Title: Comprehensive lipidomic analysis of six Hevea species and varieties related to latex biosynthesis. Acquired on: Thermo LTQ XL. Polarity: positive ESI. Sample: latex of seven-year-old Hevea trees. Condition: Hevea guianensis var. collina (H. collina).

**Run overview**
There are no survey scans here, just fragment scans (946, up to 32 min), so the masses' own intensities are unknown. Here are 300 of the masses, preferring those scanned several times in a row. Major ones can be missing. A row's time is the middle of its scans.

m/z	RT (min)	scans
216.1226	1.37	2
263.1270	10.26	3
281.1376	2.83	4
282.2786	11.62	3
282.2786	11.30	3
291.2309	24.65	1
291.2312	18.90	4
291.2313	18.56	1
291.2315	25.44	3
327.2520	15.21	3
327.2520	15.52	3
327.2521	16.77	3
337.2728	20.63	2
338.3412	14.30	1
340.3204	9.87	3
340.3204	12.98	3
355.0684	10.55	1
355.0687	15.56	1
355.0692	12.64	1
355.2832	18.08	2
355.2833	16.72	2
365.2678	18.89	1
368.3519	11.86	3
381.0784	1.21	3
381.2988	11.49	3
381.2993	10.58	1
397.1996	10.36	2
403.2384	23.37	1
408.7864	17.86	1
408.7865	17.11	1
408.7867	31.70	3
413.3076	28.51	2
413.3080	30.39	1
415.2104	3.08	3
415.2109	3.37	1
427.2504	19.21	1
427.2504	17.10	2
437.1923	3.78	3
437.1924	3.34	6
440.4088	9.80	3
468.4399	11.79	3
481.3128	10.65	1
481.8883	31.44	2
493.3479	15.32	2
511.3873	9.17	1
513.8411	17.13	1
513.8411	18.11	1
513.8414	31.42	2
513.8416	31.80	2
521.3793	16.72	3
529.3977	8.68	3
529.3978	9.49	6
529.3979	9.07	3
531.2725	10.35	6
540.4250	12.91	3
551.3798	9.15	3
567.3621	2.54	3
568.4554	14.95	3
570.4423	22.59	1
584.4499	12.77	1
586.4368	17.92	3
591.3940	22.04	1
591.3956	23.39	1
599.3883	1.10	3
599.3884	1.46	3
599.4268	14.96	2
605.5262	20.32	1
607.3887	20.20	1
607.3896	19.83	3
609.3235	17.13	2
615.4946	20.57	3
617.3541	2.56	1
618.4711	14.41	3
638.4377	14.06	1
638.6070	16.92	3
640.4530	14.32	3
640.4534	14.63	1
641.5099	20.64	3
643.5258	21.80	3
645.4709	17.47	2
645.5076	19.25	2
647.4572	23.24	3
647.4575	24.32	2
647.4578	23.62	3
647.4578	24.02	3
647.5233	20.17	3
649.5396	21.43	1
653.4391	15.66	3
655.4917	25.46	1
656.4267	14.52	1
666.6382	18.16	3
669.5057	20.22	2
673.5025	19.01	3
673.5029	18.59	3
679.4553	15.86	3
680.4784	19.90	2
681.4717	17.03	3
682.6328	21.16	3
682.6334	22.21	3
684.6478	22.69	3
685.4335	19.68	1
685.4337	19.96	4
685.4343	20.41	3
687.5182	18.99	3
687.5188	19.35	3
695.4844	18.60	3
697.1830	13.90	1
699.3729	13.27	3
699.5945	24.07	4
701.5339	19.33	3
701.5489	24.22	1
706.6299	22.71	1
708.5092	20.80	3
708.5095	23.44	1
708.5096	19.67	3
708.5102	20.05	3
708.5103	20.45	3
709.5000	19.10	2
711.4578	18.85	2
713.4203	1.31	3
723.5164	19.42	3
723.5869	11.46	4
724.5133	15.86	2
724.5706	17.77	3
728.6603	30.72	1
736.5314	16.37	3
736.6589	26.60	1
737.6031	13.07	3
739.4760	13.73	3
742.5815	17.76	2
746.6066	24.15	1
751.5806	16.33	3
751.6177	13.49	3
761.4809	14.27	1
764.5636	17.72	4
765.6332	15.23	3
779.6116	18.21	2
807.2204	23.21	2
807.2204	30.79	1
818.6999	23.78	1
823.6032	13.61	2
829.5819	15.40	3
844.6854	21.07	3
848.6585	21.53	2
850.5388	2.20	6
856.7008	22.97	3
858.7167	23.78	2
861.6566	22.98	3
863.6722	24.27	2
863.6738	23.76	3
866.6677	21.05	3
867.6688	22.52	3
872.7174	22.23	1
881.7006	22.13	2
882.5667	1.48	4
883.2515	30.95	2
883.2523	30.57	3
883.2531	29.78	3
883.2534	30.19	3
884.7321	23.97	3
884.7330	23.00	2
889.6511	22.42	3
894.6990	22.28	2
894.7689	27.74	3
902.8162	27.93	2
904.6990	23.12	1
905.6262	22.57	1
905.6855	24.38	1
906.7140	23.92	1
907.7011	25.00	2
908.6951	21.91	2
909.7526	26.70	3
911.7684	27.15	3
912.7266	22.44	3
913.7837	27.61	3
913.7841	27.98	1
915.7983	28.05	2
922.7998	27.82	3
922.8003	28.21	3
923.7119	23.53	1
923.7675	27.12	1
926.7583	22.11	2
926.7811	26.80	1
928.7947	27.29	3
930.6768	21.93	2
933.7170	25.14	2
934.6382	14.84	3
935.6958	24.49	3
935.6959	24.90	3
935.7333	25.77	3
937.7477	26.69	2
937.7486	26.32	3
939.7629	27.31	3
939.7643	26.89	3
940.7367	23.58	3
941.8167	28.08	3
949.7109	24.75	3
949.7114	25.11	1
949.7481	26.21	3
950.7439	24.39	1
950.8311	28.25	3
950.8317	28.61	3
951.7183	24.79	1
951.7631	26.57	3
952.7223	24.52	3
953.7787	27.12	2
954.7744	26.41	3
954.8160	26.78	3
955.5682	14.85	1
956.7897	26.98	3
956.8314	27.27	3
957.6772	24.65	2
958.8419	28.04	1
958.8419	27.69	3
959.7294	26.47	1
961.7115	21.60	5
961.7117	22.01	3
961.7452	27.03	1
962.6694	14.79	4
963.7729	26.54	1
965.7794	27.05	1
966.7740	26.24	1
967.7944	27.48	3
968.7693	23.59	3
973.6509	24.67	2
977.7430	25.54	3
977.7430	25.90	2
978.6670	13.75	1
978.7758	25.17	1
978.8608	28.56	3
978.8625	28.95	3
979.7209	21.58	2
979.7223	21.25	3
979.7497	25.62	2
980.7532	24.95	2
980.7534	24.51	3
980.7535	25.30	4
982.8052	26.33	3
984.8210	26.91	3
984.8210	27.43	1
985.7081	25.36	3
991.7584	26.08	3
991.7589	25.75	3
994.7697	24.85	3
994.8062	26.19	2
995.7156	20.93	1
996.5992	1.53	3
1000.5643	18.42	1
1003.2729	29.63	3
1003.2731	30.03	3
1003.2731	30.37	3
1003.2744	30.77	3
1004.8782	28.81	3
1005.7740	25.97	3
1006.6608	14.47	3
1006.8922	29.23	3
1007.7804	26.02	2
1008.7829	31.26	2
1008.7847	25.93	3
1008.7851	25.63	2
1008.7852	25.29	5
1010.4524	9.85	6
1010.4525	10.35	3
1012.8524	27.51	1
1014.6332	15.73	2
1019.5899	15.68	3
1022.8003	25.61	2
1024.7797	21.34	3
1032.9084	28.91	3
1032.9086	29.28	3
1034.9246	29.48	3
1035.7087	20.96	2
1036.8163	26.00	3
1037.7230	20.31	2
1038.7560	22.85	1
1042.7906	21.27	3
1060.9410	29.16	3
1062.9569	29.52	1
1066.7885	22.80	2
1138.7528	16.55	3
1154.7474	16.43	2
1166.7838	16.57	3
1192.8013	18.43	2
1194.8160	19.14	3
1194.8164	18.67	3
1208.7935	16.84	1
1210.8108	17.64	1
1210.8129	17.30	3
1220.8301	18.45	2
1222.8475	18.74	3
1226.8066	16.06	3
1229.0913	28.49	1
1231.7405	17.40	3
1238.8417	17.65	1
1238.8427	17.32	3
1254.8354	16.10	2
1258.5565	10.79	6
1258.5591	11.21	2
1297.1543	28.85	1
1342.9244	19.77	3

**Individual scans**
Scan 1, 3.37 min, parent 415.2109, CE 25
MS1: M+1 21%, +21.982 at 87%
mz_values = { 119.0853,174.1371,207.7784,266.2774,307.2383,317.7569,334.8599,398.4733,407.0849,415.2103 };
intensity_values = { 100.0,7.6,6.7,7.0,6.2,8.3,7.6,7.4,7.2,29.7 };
[M+H-H2O]+ of C24H32O7; best candidate, uncertain: Schizandrin, COc1cc2c(c(OC)c1OC)-c1c(cc(OC)c(OC)c1OC)CC(C)(O)C(C)C2.
Ranked candidates: Schizandrin, COc1cc2c(c(OC)c1OC)-c1c(cc(OC)c(OC)c1OC)CC(C)(O)C(C)C2 as [M+H-H2O]+: 52%; Dimethyldibenzylidene sorbitol, Cc1ccc(C2OC3COC(c4ccc(C)c(C)c4)OC3C(C(O)CO)O2)cc1C as [M+H]+: 4%; other: 44%
Fragment ions: 119.0853 C9H11+; 415.2103 C24H31O6+ precursor

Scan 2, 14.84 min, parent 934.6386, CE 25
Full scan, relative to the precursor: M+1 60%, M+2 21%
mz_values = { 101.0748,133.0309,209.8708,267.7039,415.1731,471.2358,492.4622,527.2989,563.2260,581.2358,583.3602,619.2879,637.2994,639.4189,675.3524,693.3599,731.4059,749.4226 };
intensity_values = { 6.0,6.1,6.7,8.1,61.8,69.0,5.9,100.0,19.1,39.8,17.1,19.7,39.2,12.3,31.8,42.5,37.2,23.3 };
[M+NH4]+ of C56H84O10; best candidate, uncertain: CC(C)(C)c1cc(CCC(=O)OCC(CO)(COC(=O)CCc2cc(C(C)(C)C)c(O)c(C(C)(C)C)c2)COC(=O)CCc2cc(C(C)(C)C)c(O)c(C(C)(C)C)c2)cc(C(C)(C)C)c1O.
Ranked candidates for C56H84O10 [M+NH4]+: CC(C)(C)c1cc(CCC(=O)OCC(CO)(COC(=O)CCc2cc(C(C)(C)C)c(O)c(C(C)(C)C)c2)COC(=O)CCc2cc(C(C)(C)C)c(O)c(C(C)(C)C)c2)cc(C(C)(C)C)c1O: 66%; other: 34%
Fragment ions: 415.1731 C23H27O7+; 471.2358 C27H35O7+; 527.2989 C31H43O7+; 581.2358 C32H37O10+; 583.3602 C35H51O7+; 637.2994 C36H45O10+; 693.3599 C40H53O10+; 749.4226 C44H61O10+

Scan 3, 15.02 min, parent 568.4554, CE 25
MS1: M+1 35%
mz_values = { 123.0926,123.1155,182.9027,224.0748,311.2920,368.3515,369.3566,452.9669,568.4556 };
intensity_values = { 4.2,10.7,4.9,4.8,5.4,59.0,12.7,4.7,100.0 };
Ion C33H62NO6+, likely [M+H]+ of C33H61NO6; structure open.
Ranked candidates for C33H61NO6 [M+H]+: CCCCCCCCCCCCCCCCCC(=O)OCCN1C(C)(C)CC(OC(=O)CCC(=O)O)CC1(C)C (in silico): 21%; other: 79%
Fragment ions: 123.1155 C9H15+; 311.2920 C20H39O2+; 368.3515 C23H46NO2+; 568.4556 C33H62NO6+ precursor

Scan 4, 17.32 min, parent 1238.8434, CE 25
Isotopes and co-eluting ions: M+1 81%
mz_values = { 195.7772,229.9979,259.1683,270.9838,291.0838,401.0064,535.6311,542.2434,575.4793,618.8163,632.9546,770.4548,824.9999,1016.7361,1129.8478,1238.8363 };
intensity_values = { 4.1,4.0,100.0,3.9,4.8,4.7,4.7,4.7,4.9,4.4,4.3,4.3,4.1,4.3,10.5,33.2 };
Ion C63H113N11NaO12+, likely [M+Na]+ of C63H113N11O12; structure open. Likely class: Peptidomimetics.
Fragment ions: 259.1683 C17H23O2+; 1238.8363 C63H113N11NaO12+ precursor

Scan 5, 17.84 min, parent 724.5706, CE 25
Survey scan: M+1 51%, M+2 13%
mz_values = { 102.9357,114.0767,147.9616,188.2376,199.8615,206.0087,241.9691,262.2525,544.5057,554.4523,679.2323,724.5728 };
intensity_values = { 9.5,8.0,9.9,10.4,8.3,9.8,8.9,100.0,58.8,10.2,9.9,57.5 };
Likely the lipid HexCer 36:3;O2 (C42H77NO8, [M+H]+).
Fragment ions: 262.2525 C18H32N+; 544.5057 C36H66NO2+; 724.5728 C42H78NO8+ precursor

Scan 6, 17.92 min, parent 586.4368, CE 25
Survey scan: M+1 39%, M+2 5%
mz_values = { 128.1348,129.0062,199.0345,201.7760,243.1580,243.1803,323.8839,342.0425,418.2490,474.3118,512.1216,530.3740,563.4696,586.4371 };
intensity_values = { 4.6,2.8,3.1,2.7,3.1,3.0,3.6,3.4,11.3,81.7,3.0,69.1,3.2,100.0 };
Ion C36H61NO3P+, likely [M+H]+ of C36H60NO3P; structure open. Likely class: Benzene and substituted derivatives. This scan alone may not settle the call.
Ranked candidates for C36H60NO3P [M+H]+: CCCCN(CCCC)P(=O)(Oc1ccc(C(C)(C)C)cc1C(C)(C)C)Oc1ccc(C(C)(C)C)cc1C(C)(C)C (in silico): 9%; CC(C)(C)c1cc(C(C)(C)C)c(OP(N)(=O)Oc2c(C(C)(C)C)cc(C(C)(C)C)cc2C(C)(C)C)c(C(C)(C)C)c1 (in silico): 3%; other: 88%
Fragment ions: 418.2490 C24H37NO3P+; 474.3118 C28H45NO3P+; 530.3740 C32H53NO3P+; 586.4371 C36H61NO3P+ precursor

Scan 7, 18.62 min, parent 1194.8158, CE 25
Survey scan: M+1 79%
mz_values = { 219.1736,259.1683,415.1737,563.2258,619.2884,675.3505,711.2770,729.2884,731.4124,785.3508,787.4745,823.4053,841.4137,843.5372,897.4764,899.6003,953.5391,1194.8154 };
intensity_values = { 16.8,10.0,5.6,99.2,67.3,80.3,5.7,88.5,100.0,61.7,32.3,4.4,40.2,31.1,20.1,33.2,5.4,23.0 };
Antioxidant 1010, CC(C)(C)c1cc(CCC(=O)OCC(COC(=O)CCc2cc(C(C)(C)C)c(O)c(C(C)(C)C)c2)(COC(=O)CCc2cc(C(C)(C)C)c(O)c(C(C)(C)C)c2)COC(=O)CCc2cc(C(C)(C)C)c(O)c(C(C)(C)C)c2)cc(C(C)(C)C)c1O; C73H108O12, [M+NH4]+. No standard was run.
Fragment ions: 219.1736 C15H23O+ from *Cc1cc(C(C)(C)C)c(O)c(C(C)(C)C)c1; 259.1683 C17H23O2+; 415.1737 C23H27O7+; 675.3505 C40H51O9+; 729.2884 C41H45O12+; 731.4124 C44H59O9+; 785.3508 C45H53O12+; 787.4745 C48H67O9+; 841.4137 C49H61O12+; 843.5372 C52H75O9+; 897.4764 C53H69O12+; 899.6003 C56H83O9+; 953.5391 C57H77O12+; 1194.8154 C73H112NO12+ precursor

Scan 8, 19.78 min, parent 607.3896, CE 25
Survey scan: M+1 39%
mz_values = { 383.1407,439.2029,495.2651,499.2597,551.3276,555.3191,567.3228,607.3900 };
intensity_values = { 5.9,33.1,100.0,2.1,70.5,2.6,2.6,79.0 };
Ion C38H56O4P+, likely [M+H]+ of C38H55O4P; structure open.

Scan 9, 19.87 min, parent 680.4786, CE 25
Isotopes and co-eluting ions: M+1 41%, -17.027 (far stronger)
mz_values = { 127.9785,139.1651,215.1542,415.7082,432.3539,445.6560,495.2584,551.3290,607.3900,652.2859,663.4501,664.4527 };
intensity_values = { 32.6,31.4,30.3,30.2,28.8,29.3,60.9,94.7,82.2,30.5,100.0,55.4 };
[M+NH4]+ of C42H63O4P, probably Tris(2,4-di-tert-butylphenyl)phosphate, CC(C)(C)c1ccc(OP(=O)(Oc2ccc(C(C)(C)C)cc2C(C)(C)C)Oc2ccc(C(C)(C)C)cc2C(C)(C)C)c(C(C)(C)C)c1.

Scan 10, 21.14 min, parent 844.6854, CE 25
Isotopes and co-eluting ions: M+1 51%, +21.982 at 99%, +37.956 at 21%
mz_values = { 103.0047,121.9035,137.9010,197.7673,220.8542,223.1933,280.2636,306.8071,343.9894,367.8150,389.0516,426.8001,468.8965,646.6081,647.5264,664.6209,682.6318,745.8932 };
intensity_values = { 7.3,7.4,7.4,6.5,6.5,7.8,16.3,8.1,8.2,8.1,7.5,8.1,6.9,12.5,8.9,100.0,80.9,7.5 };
Ion C48H94NO10+, likely [M+H]+ of C48H93NO10; structure open. This scan alone may not settle the call.
Fragment ions: 646.6081 C42H80NO3+; 664.6209 C42H82NO4+; 682.6318 C42H84NO5+

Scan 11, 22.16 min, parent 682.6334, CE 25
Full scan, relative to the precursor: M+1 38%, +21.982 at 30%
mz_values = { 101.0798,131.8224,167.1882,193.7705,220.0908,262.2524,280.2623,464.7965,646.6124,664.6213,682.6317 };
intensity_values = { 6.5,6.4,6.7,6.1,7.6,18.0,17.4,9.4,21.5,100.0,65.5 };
Ion C42H84NO5+, likely [M+H]+ of C42H83NO5; structure open.
Fragment ions: 262.2524 C18H32N+; 280.2623 C18H34NO+; 664.6213 C42H82NO4+; 682.6317 C42H84NO5+ precursor

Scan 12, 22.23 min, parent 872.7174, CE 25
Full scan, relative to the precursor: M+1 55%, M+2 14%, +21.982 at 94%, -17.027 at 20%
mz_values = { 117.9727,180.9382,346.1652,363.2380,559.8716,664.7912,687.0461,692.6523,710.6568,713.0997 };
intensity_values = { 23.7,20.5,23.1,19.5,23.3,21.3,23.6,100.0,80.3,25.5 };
Likely the lipid HexCer 44:1;O4 (C50H97NO10, [M+H]+).

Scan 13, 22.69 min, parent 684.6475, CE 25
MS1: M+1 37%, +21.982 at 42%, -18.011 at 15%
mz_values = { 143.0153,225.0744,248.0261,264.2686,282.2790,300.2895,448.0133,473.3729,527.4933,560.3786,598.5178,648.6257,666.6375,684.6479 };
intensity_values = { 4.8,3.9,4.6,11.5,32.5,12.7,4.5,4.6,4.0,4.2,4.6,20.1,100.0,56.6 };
A weak lead: Cer 42:0;O4, C42H85NO5, [M+H]+.
Fragment ions: 648.6257 C42H82NO3+; 666.6375 C42H84NO4+; 684.6479 C42H86NO5+ precursor

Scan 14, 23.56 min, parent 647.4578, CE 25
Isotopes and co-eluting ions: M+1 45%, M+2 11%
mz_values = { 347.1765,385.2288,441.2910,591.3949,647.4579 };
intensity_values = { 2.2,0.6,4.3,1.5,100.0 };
Ion C42H64O3P+, likely [M+H]+ of C42H63O3P; structure open.

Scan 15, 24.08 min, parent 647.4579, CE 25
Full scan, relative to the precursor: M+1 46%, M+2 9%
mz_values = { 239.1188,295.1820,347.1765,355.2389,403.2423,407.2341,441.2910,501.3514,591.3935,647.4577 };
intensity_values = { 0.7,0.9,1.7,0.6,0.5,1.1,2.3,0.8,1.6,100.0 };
Ion C42H64O3P+, likely [M+H]+ of C42H63O3P; structure open.

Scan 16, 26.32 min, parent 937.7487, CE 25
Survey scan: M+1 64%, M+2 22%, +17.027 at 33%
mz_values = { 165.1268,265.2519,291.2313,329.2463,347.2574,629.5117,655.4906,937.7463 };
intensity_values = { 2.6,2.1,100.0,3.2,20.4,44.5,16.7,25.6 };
Ion C59H101O8+, likely [M+H]+ of C59H100O8; structure open. Likely class: Glycerolipids.
Fragment ions: 291.2313 C19H31O2+; 347.2574 C22H35O3+; 629.5117 C40H69O5+; 655.4906 C41H67O6+; 937.7463 C59H101O8+ precursor

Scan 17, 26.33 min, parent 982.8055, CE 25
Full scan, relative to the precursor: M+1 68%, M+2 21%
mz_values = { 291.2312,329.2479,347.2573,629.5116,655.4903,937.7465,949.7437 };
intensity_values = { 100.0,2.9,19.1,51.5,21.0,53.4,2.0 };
Ion C61H108NO8+, likely [M+NH4]+ of C61H104O8; structure open. Likely class: Glycerolipids.
Fragment ions: 291.2312 C19H31O2+; 347.2573 C22H35O3+; 629.5116 C40H69O5+; 655.4903 C41H67O6+; 937.7465 C59H101O8+

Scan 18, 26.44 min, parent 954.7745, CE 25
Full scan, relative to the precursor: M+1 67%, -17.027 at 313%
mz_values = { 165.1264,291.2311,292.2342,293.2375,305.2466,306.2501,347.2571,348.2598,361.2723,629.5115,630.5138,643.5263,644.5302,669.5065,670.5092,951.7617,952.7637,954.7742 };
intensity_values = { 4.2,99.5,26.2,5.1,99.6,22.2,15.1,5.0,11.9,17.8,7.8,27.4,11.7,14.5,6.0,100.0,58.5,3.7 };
Ion C59H104NO8+, likely [M+NH4]+ of C59H100O8; structure open.
Fragment ions: 165.1264 C11H17O+; 291.2311 C19H31O2+; 305.2466 C20H33O2+; 347.2571 C22H35O3+; 361.2723 C23H37O3+; 629.5115 C40H69O5+; 643.5263 C41H71O5+; 669.5065 C42H69O6+; 954.7742 C59H104NO8+ precursor

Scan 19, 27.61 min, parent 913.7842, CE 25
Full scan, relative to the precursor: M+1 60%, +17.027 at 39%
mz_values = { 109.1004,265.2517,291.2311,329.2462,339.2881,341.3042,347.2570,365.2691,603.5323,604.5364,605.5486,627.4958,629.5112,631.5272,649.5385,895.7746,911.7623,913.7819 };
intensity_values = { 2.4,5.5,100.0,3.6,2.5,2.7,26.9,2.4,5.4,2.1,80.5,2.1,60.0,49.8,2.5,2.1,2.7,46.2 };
Ion C58H105O7+, likely [M+H]+ of C58H104O7; structure open.
Ranked candidates for C58H104O7 [M+H]+: CCCCCCCCC=CCCCCCCCC(=O)OC(COC(=O)CCCCCCCCCCCCCCCCC)COC(=O)CCCCCCCCc1oc(CCCCC)cc1C (in silico): 15%; other: 85%
Fragment ions: 265.2517 C18H33O+; 291.2311 C19H31O2+; 347.2570 C22H35O3+; 603.5323 C39H71O4+; 605.5486 C39H73O4+; 629.5112 C40H69O5+; 631.5272 C40H71O5+; 913.7819 C58H105O7+ precursor

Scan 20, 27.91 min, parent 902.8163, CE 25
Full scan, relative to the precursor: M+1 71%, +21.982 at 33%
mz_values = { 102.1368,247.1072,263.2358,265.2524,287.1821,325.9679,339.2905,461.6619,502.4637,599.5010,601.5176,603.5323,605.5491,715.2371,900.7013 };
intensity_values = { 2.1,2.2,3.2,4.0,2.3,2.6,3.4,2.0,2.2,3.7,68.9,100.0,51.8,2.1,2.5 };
triacylglycerol; TG 54:3; C57H104O6; [M+NH4]+. Sum composition; the individual chains are not resolved.
Fragment ions: 601.5176 C39H69O4+; 603.5323 C39H71O4+; 605.5491 C39H73O4+

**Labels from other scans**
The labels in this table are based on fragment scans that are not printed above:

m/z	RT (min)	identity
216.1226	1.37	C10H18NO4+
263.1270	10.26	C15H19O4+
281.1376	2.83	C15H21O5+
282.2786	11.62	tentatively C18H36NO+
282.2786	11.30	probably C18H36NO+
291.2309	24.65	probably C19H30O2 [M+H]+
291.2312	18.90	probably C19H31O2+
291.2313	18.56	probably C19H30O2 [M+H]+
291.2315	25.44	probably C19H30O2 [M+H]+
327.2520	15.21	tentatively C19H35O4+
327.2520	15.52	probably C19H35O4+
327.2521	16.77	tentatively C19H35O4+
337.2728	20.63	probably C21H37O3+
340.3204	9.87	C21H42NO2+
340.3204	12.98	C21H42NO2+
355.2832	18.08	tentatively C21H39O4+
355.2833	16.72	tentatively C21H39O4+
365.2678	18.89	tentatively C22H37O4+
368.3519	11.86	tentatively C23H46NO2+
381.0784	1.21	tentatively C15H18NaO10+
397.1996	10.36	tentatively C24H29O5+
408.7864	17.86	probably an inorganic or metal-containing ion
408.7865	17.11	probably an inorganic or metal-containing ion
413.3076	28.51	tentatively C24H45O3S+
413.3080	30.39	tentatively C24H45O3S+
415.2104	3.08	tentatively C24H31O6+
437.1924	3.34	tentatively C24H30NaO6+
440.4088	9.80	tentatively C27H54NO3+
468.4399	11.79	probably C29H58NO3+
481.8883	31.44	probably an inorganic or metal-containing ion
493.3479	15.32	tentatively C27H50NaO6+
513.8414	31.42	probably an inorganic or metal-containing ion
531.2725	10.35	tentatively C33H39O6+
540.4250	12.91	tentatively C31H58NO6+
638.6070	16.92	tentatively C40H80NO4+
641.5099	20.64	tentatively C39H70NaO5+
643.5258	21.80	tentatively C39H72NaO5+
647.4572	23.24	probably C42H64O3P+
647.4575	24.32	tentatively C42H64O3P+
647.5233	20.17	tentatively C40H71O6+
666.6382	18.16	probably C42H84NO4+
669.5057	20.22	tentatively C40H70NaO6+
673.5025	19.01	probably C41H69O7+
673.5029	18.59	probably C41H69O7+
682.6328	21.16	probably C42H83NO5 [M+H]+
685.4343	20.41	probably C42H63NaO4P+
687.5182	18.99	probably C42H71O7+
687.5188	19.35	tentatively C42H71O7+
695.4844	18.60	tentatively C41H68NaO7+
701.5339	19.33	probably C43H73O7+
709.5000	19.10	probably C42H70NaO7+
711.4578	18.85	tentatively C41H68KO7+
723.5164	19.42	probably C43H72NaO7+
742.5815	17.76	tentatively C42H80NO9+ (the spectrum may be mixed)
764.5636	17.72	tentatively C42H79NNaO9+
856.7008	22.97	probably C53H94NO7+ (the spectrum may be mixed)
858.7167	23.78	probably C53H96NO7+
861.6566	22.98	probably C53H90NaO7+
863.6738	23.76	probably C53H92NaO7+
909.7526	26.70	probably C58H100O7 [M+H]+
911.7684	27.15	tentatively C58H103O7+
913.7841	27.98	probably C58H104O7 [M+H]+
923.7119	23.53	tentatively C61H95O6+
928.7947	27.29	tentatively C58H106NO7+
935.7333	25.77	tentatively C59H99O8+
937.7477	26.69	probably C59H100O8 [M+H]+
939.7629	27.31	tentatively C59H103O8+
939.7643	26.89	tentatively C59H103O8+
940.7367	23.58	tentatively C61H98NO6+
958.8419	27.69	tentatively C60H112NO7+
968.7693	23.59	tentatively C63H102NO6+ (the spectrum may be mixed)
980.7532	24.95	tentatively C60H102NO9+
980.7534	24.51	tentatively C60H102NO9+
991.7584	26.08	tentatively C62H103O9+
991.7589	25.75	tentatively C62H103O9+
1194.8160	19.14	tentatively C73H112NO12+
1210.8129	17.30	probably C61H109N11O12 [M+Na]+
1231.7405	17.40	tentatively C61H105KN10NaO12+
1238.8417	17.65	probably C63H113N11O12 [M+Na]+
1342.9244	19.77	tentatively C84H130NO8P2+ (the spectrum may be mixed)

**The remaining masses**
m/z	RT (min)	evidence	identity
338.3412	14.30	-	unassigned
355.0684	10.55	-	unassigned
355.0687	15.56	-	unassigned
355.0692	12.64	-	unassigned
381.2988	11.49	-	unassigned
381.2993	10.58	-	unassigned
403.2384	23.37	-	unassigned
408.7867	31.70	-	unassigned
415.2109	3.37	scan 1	tentatively Schizandrin, C24H32O7 [M+H-H2O]+
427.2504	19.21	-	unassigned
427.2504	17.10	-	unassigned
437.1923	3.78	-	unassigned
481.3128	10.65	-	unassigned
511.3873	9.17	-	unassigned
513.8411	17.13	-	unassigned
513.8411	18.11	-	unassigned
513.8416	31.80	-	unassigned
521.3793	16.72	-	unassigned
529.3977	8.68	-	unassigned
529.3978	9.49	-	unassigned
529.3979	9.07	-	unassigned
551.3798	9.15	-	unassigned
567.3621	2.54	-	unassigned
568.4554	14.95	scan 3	probably C33H61NO6 [M+H]+
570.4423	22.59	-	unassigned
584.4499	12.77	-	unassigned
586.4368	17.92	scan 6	probably C36H60NO3P [M+H]+
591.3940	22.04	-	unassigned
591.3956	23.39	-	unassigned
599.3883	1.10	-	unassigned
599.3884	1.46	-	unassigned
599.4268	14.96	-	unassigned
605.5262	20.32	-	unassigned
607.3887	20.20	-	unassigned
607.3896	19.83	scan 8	probably C38H55O4P [M+H]+
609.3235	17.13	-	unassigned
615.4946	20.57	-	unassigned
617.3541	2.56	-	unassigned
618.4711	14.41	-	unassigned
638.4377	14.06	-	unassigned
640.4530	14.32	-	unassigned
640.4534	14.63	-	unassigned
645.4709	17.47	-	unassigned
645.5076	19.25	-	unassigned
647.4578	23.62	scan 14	probably C42H63O3P [M+H]+
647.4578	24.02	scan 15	probably C42H63O3P [M+H]+
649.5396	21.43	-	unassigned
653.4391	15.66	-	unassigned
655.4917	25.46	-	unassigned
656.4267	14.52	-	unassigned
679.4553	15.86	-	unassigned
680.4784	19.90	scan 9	likely Tris(2,4-di-tert-butylphenyl)phosphate, C42H63O4P [M+NH4]+, usually a lab contaminant
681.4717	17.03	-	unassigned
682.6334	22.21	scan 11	probably C42H83NO5 [M+H]+
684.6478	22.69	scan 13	tentatively Cer 42:0;O4, C42H85NO5 [M+H]+
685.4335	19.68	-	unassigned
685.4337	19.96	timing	probably [M+Na]+ of the molecule that gives 680.4784 (likely Tris(2,4-di-tert-butylphenyl)phosphate), usually a lab contaminant
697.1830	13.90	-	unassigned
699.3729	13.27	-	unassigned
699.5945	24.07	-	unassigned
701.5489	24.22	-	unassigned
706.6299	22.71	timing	probably [M+Na]+ of the molecule that gives 684.6478 (tentatively Cer 42:0;O4)
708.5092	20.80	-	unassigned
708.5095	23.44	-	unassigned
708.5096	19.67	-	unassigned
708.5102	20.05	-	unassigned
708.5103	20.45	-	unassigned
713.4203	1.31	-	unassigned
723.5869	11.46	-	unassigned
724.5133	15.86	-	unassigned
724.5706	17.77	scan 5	likely HexCer 36:3;O2, C42H77NO8 [M+H]+
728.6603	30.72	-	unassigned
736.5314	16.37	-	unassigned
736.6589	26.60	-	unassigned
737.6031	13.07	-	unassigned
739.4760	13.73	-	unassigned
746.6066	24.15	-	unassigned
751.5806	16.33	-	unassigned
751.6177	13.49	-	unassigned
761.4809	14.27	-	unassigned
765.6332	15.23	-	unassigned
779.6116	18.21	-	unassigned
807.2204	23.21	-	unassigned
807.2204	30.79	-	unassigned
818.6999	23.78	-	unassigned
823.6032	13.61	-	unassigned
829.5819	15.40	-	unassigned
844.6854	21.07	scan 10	probably C48H93NO10 [M+H]+
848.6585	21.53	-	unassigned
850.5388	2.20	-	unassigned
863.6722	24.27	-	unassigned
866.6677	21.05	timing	probably [M+Na]+ of the molecule that gives 844.6854 (C48H93NO10)
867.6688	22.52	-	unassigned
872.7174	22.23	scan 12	likely HexCer 44:1;O4, C50H97NO10 [M+H]+
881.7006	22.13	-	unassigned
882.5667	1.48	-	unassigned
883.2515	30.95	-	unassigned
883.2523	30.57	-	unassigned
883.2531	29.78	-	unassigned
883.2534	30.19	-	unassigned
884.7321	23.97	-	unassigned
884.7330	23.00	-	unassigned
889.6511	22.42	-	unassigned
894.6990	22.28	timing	probably [M+Na]+ of the molecule that gives 872.7174 (likely HexCer 44:1;O4)
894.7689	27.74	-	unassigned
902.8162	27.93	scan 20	TG 54:3, C57H104O6 [M+NH4]+
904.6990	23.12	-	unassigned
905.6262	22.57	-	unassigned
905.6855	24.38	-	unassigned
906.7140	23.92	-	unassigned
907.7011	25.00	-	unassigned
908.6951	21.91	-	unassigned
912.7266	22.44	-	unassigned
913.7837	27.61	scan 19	probably C58H104O7 [M+H]+
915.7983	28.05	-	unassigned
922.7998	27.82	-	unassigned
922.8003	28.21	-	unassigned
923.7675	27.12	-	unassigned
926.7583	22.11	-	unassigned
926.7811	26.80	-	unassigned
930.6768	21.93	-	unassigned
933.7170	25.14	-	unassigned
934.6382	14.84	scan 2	tentatively CC(C)(C)c1cc(CCC(=O)OCC(CO)(COC(=O)CCc2cc(C(C)(C)C)c(O)c(C(C)(C)C)c2)COC(=O)CCc2cc(C(C)(C)C)c(O)c(C(C)(C)C)c2)cc(C(C)(C)C)c1O, C56H84O10 [M+NH4]+, usually a lab contaminant
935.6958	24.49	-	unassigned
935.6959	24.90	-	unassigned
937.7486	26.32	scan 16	probably C59H100O8 [M+H]+
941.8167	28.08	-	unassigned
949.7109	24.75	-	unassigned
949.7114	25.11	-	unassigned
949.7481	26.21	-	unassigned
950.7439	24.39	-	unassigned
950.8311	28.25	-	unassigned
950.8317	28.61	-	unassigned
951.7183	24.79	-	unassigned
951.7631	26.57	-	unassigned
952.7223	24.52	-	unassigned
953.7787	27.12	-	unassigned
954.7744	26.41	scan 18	probably C59H100O8 [M+NH4]+
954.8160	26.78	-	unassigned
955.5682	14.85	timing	probably [M+K]+ of the molecule that gives 934.6382 (C56H84O10), usually a lab contaminant
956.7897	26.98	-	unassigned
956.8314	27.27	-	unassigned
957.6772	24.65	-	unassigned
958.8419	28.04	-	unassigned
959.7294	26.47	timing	probably [M+Na]+ of the molecule that gives 954.7744 (C59H100O8)
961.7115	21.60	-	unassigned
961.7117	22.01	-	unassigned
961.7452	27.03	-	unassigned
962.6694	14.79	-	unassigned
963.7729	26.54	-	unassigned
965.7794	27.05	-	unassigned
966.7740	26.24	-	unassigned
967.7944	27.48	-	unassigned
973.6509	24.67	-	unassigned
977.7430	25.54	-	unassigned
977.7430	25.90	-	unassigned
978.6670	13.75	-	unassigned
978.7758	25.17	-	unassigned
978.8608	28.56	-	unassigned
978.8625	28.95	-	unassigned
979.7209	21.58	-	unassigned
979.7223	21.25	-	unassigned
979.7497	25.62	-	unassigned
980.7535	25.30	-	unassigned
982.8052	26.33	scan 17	probably C61H104O8 [M+NH4]+
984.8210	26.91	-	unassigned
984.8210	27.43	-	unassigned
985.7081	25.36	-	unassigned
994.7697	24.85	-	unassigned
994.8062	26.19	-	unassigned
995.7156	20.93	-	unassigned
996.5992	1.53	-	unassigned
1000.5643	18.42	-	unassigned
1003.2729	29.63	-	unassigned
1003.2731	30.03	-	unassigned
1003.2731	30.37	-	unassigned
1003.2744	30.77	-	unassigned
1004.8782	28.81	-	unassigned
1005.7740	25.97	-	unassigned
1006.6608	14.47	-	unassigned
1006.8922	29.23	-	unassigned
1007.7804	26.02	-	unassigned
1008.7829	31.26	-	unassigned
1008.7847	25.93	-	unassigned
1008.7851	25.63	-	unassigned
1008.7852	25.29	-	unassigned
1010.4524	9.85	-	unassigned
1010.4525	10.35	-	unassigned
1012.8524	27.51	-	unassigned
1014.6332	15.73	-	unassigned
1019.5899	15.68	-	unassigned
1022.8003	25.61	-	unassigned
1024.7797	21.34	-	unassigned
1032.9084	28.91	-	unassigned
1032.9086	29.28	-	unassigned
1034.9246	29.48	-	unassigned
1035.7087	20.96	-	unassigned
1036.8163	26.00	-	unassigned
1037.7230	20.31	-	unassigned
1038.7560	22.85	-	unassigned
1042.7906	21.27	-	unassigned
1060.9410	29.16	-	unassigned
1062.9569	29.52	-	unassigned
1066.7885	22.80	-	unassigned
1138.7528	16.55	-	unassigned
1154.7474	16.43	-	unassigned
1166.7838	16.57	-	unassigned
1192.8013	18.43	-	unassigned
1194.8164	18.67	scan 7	Antioxidant 1010, C73H108O12 [M+NH4]+, usually a lab contaminant
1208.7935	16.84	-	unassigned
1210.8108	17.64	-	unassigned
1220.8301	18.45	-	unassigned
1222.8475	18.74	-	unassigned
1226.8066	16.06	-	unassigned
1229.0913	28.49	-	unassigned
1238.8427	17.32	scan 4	probably C63H113N11O12 [M+Na]+
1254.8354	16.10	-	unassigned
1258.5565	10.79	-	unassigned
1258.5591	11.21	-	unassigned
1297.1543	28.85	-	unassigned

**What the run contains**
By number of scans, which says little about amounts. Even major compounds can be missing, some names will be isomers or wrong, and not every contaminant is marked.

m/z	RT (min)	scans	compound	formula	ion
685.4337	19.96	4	likely Tris(2,4-di-tert-butylphenyl)phosphate, usually a lab contaminant	C42H63O4P	probably [M+Na]+
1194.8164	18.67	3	Antioxidant 1010, usually a lab contaminant	C73H108O12	[M+NH4]+
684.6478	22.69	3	tentatively Cer 42:0;O4	C42H85NO5	[M+H]+
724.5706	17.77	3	likely HexCer 36:3;O2	C42H77NO8	[M+H]+
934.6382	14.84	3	tentatively CC(C)(C)c1cc(CCC(=O)OCC(CO)(COC(=O)CCc2cc(C(C)(C)C)c(O)c(C(C)(C)C)c2)COC(=O)CCc2cc(C(C)(C)C)c(O)c(C(C)(C)C)c2)cc(C(C)(C)C)c1O, usually a lab contaminant	C56H84O10	[M+NH4]+
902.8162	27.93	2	TG 54:3	C57H104O6	[M+NH4]+
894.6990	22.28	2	likely HexCer 44:1;O4	C50H97NO10	probably [M+Na]+
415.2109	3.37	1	tentatively Schizandrin	C24H32O7	[M+H-H2O]+

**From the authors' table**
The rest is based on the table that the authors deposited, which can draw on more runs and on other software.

== Positive-mode lipids in latex of Hevea guianensis var. collina ==

Latex was tapped from seven-year-old Hevea guianensis var. collina trees in a Hevea species collection in Indonesia. This wild relative of the rubber tree makes latex that is not used commercially. Lipids were extracted with chloroform and methanol and measured by reversed-phase LC-MS/MS in positive ion mode, which mainly captures neutral lipids, steryl glycosides, ceramides and galactolipids.

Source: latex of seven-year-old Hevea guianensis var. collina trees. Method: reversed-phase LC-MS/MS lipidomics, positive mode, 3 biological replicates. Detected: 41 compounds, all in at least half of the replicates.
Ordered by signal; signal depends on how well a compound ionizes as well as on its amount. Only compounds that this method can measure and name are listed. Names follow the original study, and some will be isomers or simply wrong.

rank	metabolite	detected_in
1	TG 18:1_18:1_18:2	3/3
2	TG 18:1_18:2_18:2	3/3
3	TG 20:0_18:1_18:2	3/3
4	TG 18:0_18:1_18:2	3/3
5	ASG 29:1;O;Hex;FA 18:0	3/3
6	TG 18:2_18:2_18:2	3/3
7	ASG 29:1;O;Hex;FA 20:0	3/3
8	TG 16:0_18:2_18:2	3/3
9	TG 16:0_18:1_18:2	3/3
10	TG 16:0_18:1_18:1	3/3
11	ASG 29:1;O;Hex;FA 18:2	3/3
12	ASG 29:1;O;Hex;FA 18:1	3/3
13	HexCer 18:1;O3/24:0;(2OH)	3/3
14	Cer 18:0;O3/24:0;O	3/3
15	TG 18:0_18:1_18:1	3/3
16	TG 20:0_18:1_18:1	3/3
17	ASG 29:1;O;Hex;FA 20:2	3/3
18	TG 18:2_18:2_18:3	3/3
19	Cer 18:1;O3/24:0;(2OH)	3/3
20	HexCer 18:2;O2/18:0;O	3/3
21	ASG 29:1;O;Hex;FA 22:2	3/3
22	HexCer 18:1;O3/26:0;(2OH)	3/3
23	ST 29:1;O	3/3
24	Cer 18:0;O3/23:0;O	3/3
25	ASG 29:1;O;Hex;FA 20:4	3/3
26	HexCer 18:1;O3/25:0;(2OH)	3/3
27	HexCer 18:1;O3/23:0;(2OH)	3/3
28	Cer 18:0;O3/25:0;(2OH)	3/3
29	DG 18:0_18:2	3/3
30	HexCer 18:2;O2/24:0;O	3/3
31	HexCer 18:2;O2/16:0;O	3/3
32	ASG 29:1;O;Hex;FA 18:3	3/3
33	Cer 18:1;O3/22:0;(2OH)	3/3
34	DGDG 18:0_18:2	2/3
35	HexCer 18:2;O2/20:0;O	3/3
36	DG 18:1_18:2	3/3
37	ASG 29:2;O;Hex;FA 18:2	3/3
38	Cer 18:1;O3/23:0;(2OH)	3/3
39	DGDG 18:0_18:1	2/3
40	DGDG 18:1_18:2	2/3
41	DG 18:0_18:1	3/3

Triacylglycerols rich in oleate and linoleate head the list, with acylated hexosyl sitosterols close behind. Hydroxylated ceramides and hexosylceramides with very-long acyl chains make up most of the remaining rows.